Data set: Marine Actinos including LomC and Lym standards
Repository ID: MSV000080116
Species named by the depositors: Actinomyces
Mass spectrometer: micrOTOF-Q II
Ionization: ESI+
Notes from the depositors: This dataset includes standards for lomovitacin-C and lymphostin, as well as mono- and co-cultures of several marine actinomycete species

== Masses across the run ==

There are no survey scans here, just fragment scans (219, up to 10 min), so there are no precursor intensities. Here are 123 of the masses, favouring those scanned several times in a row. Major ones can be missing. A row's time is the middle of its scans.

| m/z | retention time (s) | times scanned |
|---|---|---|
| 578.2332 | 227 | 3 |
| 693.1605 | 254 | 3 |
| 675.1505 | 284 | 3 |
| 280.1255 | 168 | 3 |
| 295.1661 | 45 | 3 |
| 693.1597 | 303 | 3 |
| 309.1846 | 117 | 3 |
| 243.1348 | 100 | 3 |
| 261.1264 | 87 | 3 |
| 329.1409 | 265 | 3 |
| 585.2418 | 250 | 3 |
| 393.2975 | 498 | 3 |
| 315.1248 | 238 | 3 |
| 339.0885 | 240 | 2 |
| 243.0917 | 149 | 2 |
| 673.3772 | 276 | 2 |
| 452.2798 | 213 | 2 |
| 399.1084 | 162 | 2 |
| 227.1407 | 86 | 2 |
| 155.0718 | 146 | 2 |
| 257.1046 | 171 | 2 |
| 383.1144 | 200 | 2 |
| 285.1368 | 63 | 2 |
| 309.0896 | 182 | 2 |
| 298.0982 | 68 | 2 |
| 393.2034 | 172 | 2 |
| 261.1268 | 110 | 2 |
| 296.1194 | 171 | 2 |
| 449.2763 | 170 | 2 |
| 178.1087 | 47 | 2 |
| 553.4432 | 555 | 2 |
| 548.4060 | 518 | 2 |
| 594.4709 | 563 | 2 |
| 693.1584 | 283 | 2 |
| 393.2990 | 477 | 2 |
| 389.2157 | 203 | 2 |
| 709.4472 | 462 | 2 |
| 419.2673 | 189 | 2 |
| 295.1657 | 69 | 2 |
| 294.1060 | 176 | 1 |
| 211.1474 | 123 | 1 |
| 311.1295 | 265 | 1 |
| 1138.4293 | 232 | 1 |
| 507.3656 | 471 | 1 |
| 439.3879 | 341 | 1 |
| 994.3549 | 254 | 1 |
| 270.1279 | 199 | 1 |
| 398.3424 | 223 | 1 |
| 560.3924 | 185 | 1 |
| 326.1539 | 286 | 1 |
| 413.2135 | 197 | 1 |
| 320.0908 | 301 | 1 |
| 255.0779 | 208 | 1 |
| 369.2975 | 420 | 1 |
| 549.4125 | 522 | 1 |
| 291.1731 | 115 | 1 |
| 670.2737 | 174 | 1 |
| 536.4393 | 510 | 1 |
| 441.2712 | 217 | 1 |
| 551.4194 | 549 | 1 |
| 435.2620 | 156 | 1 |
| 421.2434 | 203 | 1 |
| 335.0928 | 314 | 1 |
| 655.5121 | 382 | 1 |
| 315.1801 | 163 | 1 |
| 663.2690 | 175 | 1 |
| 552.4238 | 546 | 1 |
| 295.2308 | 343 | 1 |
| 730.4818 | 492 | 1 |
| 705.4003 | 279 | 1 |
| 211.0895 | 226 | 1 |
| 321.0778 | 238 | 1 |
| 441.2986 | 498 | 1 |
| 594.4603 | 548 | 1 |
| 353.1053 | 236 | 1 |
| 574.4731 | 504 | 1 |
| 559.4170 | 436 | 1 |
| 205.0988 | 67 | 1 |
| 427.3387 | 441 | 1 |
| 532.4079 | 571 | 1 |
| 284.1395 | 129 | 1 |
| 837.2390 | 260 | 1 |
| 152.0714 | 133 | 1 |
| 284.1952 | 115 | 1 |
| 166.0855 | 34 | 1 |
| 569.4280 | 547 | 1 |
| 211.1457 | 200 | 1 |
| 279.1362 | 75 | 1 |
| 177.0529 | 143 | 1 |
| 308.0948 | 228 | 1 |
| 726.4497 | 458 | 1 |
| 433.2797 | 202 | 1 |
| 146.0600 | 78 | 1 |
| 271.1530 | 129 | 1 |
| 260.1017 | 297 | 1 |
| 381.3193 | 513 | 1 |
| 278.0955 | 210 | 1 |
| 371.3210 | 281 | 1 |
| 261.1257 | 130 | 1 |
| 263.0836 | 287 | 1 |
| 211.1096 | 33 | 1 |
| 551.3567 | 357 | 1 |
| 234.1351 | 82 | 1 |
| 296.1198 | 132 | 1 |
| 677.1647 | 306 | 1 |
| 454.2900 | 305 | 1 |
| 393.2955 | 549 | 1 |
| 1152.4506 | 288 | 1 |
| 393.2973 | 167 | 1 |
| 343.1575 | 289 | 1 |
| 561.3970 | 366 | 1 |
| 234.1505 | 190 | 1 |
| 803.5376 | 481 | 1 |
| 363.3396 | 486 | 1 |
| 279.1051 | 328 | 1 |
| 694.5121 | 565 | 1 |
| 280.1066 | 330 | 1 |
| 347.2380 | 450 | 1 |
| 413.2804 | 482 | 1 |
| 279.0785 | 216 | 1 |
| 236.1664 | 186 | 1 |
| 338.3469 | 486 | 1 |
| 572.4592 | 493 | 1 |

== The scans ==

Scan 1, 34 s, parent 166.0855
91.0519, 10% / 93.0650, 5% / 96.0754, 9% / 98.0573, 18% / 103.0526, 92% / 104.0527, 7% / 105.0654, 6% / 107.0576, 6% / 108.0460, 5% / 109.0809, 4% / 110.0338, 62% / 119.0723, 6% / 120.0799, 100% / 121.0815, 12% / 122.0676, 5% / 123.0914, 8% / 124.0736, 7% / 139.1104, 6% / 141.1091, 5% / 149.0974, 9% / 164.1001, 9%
[M+H]+ of C9H11NO2: Phenylalanine, NC(Cc1ccccc1)C(=O)O. Confidence 0.92.
Ranked candidates for C9H11NO2 [M+H]+: 92% Phenylalanine, NC(Cc1ccccc1)C(=O)O | 8% none of these

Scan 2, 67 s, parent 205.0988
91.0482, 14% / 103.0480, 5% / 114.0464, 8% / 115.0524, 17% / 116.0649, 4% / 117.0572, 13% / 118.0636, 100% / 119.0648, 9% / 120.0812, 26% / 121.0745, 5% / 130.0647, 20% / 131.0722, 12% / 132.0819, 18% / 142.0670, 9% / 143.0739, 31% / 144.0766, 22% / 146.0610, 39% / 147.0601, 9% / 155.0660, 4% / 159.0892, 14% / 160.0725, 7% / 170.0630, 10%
Formula C11H12N2O2, ion [M+H]+. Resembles Tryptophan (NC(Cc1c[nH]c2ccccc12)C(=O)O) but not peak for peak; possibly an isomer.

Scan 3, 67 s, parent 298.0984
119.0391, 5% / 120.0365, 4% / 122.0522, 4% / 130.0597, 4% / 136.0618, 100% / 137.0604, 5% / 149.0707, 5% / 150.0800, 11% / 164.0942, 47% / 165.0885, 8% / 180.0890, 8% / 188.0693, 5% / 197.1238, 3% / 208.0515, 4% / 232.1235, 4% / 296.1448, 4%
C11H16N5O3S+; most likely C11H15N5O3S as [M+H]+. No structure assigned. Confidence 0.79.

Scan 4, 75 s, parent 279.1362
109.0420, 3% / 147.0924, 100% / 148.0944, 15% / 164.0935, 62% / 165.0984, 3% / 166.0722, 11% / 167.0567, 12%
Precursor loses C5H8O4 to 147.0924. Assigned ions: 164.0935 C6H14NO4+, 147.0924 C9H11N2+. Tentatively alpha-ribazole, Cc1cc2ncn(C3OC(CO)C(O)C3O)c2cc1C (C14H18N2O4, [M+H]+). Confidence 0.55.
Ranked candidates for C14H18N2O4 [M+H]+: 55% alpha-ribazole, Cc1cc2ncn(C3OC(CO)C(O)C3O)c2cc1C | 45% none of these

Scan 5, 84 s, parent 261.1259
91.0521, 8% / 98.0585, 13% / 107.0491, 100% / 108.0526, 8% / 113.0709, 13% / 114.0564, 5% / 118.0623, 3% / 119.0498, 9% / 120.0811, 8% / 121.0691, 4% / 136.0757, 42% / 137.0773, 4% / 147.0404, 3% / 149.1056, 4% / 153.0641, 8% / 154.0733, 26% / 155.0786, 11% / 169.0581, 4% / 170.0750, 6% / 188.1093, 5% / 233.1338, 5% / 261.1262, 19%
Assigned ions: 136.0757 C8H10NO+, 113.0709 C5H9N2O+, 107.0491 C7H7O+, 98.0585 C5H8NO+. [M+H]+ of cyclo(tyrosyl-prolyl) (C14H16N2O3); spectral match. O=C1C(Cc2ccc(O)cc2)N=C(O)C2CCCN12

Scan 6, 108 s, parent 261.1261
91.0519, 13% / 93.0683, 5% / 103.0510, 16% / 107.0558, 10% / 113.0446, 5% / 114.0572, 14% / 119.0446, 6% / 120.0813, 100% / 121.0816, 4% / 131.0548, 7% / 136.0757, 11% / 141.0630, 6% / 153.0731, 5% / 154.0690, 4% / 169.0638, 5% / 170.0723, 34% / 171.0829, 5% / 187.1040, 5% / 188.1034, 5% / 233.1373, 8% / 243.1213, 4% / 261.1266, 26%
C14H17N2O3+; most likely C14H16N2O3 as [M+H]+. No structure assigned. Confidence 0.91.

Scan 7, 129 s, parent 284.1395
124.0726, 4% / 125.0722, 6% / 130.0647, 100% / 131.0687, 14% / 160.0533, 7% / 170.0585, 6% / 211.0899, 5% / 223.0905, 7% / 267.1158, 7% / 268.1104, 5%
Formula C16H17N3O2, ion [M+H]+. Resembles cyclo(L-Trp-L-Pro) (O=C1NC(Cc2c[nH]c3ccccc23)C(=O)N2CCCC12) but not peak for peak; possibly an isomer.

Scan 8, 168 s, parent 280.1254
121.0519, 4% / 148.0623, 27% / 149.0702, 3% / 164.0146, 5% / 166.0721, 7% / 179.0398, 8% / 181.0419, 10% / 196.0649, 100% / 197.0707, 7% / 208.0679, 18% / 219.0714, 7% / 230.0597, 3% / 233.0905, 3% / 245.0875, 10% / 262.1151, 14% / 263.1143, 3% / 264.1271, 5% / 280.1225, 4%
C12H18N5OS+; most likely C12H17N5OS as [M+H]+. No structure assigned. Confidence 0.94.
Ranked candidates for C12H17N5OS [M+H]+: 15% CSc1nc(NCC=C(C)CO)c2c(ncn2C)n1 | 85% none of these

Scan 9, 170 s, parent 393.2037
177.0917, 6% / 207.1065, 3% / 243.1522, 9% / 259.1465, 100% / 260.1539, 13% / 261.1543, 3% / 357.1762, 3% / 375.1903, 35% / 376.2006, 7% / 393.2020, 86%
Fragments: 375.1903 C20H27N2O5+, 259.1465 C15H19N2O2+. C20H29N2O6+; most likely C20H28N2O6 as [M+H]+. No structure assigned. Confidence 0.93.
Ranked candidates for C20H28N2O6 [M+H]+: 49% Hunanamycin A, Cc1cc2c3c(c1C)C(C)(C)CCn3c(=O)c(=O)n2CC(O)C(O)C(O)CO | 17% Cc1cc2nc(OCC(O)C(O)C(O)CO)c(=O)n3c2c(c1C)C(C)(C)CC3 | 34% none of these

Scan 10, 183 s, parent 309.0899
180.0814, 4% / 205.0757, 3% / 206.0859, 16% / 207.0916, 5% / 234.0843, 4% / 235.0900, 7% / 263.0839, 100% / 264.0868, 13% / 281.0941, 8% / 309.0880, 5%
Precursor loses CH2O2 to 263.0839. Fragments: 281.0941 C16H13N2O3+, 263.0839 C16H11N2O2+. Likely Flazin, O=C(O)c1cc2c([nH]c3ccccc32)c(-c2ccc(CO)o2)n1 (C17H12N2O4, [M+H]+). Confidence 0.81.
Ranked candidates for C17H12N2O4 [M+H]+: 81% Flazin, O=C(O)c1cc2c([nH]c3ccccc32)c(-c2ccc(CO)o2)n1 | 19% none of these

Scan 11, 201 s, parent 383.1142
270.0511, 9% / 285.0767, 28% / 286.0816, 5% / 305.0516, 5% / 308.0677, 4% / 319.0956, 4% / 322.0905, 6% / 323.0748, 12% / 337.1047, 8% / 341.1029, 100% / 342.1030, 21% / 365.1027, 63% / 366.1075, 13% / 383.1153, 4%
Peaks explained: 365.1027 C21H17O6+, 341.1029 C19H17O6+. C21H19O7+; most likely C21H18O7 as [M+H]+. No structure assigned. Confidence 0.95.

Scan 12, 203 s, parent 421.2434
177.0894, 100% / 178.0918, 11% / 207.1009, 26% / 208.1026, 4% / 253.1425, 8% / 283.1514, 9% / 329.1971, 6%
Likely COCOCN(COC)c1nc(N(COC)COC)nc(N(COC)COC)n1 (C16H32N6O7, [M+H]+). Confidence 0.75.
Ranked candidates for C16H32N6O7 [M+H]+: 75% COCOCN(COC)c1nc(N(COC)COC)nc(N(COC)COC)n1 | 25% none of these

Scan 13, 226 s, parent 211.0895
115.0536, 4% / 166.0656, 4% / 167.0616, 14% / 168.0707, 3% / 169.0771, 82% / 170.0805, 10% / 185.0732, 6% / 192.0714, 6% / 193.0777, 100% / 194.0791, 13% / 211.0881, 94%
[M+H]+ of C13H10N2O: 1-acetyl beta carboline, CC(=O)c1nccc2c1[nH]c1ccccc12. Confidence 0.94.
Ranked candidates for C13H10N2O [M+H]+: 94% 1-acetyl beta carboline, CC(=O)c1nccc2c1[nH]c1ccccc12 | 6% none of these

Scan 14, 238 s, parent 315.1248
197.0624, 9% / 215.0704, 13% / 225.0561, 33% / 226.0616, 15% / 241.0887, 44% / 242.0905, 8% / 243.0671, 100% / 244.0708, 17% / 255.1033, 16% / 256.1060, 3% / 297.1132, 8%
Fragments: 243.0671 C14H11O4+, 241.0887 C15H13O3+, 225.0561 C14H9O3+. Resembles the [M+H]+ spectrum of Metamycin A (CC(=O)C1c2cc3cccc(O)c3c(O)c2C(=O)CC1(O)C(C)C, m/z 329.1384); the precursor differs by -CH2. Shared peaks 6, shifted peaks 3. Ion C18H19O5+, neutral C18H18O5. Treat the relationship as a lead only.

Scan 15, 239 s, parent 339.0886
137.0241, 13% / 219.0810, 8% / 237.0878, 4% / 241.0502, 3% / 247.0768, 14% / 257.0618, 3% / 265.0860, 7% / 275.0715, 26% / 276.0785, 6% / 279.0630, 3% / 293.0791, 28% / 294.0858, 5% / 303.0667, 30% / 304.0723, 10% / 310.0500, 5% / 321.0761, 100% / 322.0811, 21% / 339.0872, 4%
Precursor loses H2O to 321.0761, 2 H2O to 303.0667, CH2O2 to 293.0791, CH2O2 + H2O to 275.0715. Assigned product ions: 321.0761 C19H13O5+, 303.0667 C19H11O4+, 293.0791 C18H13O4+. C19H15O6+; most likely C19H14O6 as [M+H]+. No structure assigned. Confidence 0.80.

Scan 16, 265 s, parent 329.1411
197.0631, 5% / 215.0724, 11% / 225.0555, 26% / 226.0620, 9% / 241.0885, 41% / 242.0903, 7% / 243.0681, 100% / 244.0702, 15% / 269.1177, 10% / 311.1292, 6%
Losses: H2O (water) to 311.1292, C4H8O2 (C4H8O2) to 241.0885. Level 3: C19H20O5 | [M+H]+ | Metamycin A or isomer | CC(=O)C1c2cc3cccc(O)c3c(O)c2C(=O)CC1(O)C(C)C

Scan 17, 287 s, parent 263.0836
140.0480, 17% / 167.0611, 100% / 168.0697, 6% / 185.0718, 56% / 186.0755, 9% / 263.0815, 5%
Assigned product ions: 167.0611 C11H7N2+, 140.0480 C10H6N+. Tentatively furan-2-yl(9H-pyrido[3,4-b]indol-1-yl)methanone, O=C(c1ccco1)c1nccc2c1[nH]c1ccccc12 (C16H10N2O2, [M+H]+). Confidence 0.65.
Ranked candidates for C16H10N2O2 [M+H]+: 65% furan-2-yl(9H-pyrido[3,4-b]indol-1-yl)methanone, O=C(c1ccco1)c1nccc2c1[nH]c1ccccc12 | 3% furan-2-yl(pyrrolo[1,2-a]quinoxalin-4-yl)methanone, O=C(c1ccco1)c1nc2ccccc2n2cccc12 | 32% none of these

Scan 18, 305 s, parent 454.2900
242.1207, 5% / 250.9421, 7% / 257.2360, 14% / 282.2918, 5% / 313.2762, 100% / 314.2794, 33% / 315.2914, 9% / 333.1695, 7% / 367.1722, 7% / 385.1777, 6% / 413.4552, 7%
Tentatively the lipid LPE 16:0 (C21H44NO7P, [M+H]+). A better scan would help confirm this. Confidence 0.52.

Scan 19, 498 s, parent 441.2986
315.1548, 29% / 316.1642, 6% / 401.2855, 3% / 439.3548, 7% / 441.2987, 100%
[M+Na]+ of C26H42O4; a weak lead is Diisononyl phthalate, CC(C)CCCCCCOC(=O)c1ccccc1C(=O)OCCCCCCC(C)C or something close to it. Confidence 0.52.
Ranked candidates for C26H42O4 [M+Na]+: 41% Diisononyl phthalate, CC(C)CCCCCCOC(=O)c1ccccc1C(=O)OCCCCCCC(C)C | 59% none of these

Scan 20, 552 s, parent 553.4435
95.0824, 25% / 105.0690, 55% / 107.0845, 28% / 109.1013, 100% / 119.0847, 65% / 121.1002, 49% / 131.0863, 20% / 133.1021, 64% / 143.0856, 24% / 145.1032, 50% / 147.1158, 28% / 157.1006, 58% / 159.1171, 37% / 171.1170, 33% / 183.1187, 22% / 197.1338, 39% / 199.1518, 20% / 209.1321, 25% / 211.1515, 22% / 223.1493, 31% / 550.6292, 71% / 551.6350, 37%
Assigned ions: 133.1021 C10H13+, 119.0847 C9H11+, 109.1013 C8H13+. [M+H]+ of C40H56O; a weak lead is beta-Cryptoxanthin, CC(C=CC=C(C)C=CC1=C(C)CCCC1(C)C)=CC=CC=C(C)C=CC=C(C)C=CC1=C(C)CC(O)CC1(C)C or something close to it. Confidence 0.62. Likely class: Prenol lipids.
Ranked candidates for C40H56O [M+H]+: 27% beta-Cryptoxanthin, CC(C=CC=C(C)C=CC1=C(C)CCCC1(C)C)=CC=CC=C(C)C=CC=C(C)C=CC1=C(C)CC(O)CC1(C)C | 21% Rubixanthin, CC(C)=CCCC(C)=CC=CC(C)=CC=CC(C)=CC=CC=C(C)C=CC=C(C)C=CC1=C(C)CC(O)CC1(C)C | 4% Mutatochrome, CC(C=CC=C(C)C=CC1=C(C)CCCC1(C)C)=CC=CC=C(C)C=CC=C(C)C1C=C2C(C)(C)CCCC2(C)O1 | 3% delta-Carotene-1,2-epoxide, CC(C=CC=C(C)C=CC=C(C)CCC1OC1(C)C)=CC=CC=C(C)C=CC=C(C)C=CC1C(C)=CCCC1(C)C | 45% none of these

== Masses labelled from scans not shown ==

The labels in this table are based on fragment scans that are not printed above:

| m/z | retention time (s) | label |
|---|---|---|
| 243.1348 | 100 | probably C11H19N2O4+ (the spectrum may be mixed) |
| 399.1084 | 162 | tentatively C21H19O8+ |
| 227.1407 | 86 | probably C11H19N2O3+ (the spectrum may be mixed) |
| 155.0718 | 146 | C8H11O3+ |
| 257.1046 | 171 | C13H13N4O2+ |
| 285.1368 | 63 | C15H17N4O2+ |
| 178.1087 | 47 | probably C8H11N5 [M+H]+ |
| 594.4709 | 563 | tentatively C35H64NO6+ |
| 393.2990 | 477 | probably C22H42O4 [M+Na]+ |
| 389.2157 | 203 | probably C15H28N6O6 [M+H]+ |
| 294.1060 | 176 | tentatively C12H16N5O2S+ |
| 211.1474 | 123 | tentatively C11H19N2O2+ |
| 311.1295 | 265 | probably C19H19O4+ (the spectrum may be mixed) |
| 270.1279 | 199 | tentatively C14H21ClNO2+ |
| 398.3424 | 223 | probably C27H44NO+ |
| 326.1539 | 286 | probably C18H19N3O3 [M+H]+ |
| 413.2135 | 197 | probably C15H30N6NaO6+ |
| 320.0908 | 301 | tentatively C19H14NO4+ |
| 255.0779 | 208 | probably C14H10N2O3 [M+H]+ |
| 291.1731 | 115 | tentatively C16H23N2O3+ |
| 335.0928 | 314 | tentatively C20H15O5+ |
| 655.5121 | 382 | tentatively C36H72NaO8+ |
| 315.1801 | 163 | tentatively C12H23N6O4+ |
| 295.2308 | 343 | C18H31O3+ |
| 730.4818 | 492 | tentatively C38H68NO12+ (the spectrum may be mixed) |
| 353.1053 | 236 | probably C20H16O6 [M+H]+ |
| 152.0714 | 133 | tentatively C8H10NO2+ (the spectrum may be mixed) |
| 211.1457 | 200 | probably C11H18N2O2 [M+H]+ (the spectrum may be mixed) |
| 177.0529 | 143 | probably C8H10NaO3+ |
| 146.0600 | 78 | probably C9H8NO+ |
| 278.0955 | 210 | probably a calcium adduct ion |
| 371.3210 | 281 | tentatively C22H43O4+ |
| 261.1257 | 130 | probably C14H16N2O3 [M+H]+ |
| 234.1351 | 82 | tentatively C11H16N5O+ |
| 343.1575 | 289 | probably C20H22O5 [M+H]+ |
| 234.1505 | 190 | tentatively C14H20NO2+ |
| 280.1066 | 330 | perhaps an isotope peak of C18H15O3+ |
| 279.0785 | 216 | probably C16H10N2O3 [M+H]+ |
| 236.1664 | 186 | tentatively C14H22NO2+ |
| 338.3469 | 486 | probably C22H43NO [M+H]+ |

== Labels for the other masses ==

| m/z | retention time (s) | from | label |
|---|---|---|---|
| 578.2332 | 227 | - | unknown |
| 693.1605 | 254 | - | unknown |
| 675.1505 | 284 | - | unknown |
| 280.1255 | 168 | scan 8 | probably C12H17N5OS [M+H]+ |
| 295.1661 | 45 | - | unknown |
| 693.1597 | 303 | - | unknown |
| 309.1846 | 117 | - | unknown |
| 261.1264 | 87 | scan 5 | putatively cyclo(tyrosyl-prolyl), C14H16N2O3 [M+H]+ |
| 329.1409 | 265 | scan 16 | tentatively Metamycin A or an isomer, C19H20O5 [M+H]+ |
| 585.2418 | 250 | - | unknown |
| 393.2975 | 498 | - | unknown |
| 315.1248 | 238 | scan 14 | probably C18H18O5 [M+H]+ |
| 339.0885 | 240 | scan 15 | probably C19H14O6 [M+H]+ |
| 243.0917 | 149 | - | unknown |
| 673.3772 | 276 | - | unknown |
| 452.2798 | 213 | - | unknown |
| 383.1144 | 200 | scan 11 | probably C21H18O7 [M+H]+ |
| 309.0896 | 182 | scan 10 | likely Flazin, C17H12N2O4 [M+H]+ |
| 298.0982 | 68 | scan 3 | probably C11H15N5O3S [M+H]+ |
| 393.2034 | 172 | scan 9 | probably C20H28N2O6 [M+H]+ |
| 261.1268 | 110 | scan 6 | probably C14H16N2O3 [M+H]+ |
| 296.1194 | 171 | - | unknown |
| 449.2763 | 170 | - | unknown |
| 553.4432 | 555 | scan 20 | tentatively beta-Cryptoxanthin or an isomer, C40H56O [M+H]+ |
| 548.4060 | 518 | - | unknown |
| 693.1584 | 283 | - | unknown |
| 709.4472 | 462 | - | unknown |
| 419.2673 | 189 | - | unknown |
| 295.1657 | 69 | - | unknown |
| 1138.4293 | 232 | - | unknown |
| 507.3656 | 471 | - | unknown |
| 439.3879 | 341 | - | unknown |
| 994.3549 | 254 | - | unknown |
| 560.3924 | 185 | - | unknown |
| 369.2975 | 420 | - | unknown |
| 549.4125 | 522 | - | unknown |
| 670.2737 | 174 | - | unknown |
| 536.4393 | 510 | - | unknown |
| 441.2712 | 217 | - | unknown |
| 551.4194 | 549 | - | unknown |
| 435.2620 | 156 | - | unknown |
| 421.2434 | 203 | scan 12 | likely COCOCN(COC)c1nc(N(COC)COC)nc(N(COC)COC)n1, C16H32N6O7 [M+H]+, usually a lab contaminant |
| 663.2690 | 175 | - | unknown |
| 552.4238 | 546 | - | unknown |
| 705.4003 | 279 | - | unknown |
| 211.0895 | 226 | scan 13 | 1-acetyl beta carboline, C13H10N2O [M+H]+ |
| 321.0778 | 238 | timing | probably [M+H-H2O]+ of the molecule that gives 339.0885 (C19H14O6) |
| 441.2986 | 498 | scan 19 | tentatively Diisononyl phthalate or an isomer, C26H42O4 [M+Na]+, usually a lab contaminant |
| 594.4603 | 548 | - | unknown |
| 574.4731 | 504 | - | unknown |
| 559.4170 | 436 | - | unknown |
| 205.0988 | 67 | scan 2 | tentatively Tryptophan or an isomer, C11H12N2O2 [M+H]+ |
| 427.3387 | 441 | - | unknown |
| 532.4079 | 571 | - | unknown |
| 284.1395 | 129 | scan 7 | tentatively cyclo(L-Trp-L-Pro) or an isomer, C16H17N3O2 [M+H]+ |
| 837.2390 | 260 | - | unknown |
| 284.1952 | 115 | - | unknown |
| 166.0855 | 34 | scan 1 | Phenylalanine, C9H11NO2 [M+H]+ |
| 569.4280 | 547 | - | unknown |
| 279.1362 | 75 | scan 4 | tentatively alpha-ribazole, C14H18N2O4 [M+H]+ |
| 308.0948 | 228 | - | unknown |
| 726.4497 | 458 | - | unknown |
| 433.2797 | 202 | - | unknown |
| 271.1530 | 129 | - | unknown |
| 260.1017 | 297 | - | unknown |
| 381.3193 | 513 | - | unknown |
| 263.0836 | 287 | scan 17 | tentatively furan-2-yl(9H-pyrido[3,4-b]indol-1-yl)methanone, C16H10N2O2 [M+H]+ |
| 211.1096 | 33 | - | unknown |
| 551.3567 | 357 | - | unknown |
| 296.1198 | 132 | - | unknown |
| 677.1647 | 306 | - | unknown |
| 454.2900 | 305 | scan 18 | tentatively LPE 16:0, C21H44NO7P [M+H]+ |
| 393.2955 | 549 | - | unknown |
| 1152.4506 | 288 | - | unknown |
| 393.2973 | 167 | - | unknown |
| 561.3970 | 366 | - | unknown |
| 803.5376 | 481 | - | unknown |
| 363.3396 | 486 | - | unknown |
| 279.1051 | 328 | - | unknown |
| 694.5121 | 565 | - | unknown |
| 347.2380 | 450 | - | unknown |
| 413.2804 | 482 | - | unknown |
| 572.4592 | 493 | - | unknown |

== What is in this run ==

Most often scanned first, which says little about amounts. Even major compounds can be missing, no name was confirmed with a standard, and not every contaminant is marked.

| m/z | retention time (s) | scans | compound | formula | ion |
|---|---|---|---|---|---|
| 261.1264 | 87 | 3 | putatively cyclo(tyrosyl-prolyl) | C14H16N2O3 | [M+H]+ |
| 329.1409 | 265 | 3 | tentatively Metamycin A or an isomer | C19H20O5 | [M+H]+ |
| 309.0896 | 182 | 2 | likely Flazin | C17H12N2O4 | [M+H]+ |
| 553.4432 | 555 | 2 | tentatively beta-Cryptoxanthin or an isomer | C40H56O | [M+H]+ |
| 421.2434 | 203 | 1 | likely COCOCN(COC)c1nc(N(COC)COC)nc(N(COC)COC)n1, usually a lab contaminant | C16H32N6O7 | [M+H]+ |
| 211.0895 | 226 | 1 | 1-acetyl beta carboline | C13H10N2O | [M+H]+ |
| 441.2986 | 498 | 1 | tentatively Diisononyl phthalate or an isomer, usually a lab contaminant | C26H42O4 | [M+Na]+ |
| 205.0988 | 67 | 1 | tentatively Tryptophan or an isomer | C11H12N2O2 | [M+H]+ |
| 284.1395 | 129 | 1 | tentatively cyclo(L-Trp-L-Pro) or an isomer | C16H17N3O2 | [M+H]+ |
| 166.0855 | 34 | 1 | Phenylalanine | C9H11NO2 | [M+H]+ |
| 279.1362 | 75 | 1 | tentatively alpha-ribazole | C14H18N2O4 | [M+H]+ |
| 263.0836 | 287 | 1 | tentatively furan-2-yl(9H-pyrido[3,4-b]indol-1-yl)methanone | C16H10N2O2 | [M+H]+ |
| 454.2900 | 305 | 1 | tentatively LPE 16:0 | C21H44NO7P | [M+H]+ |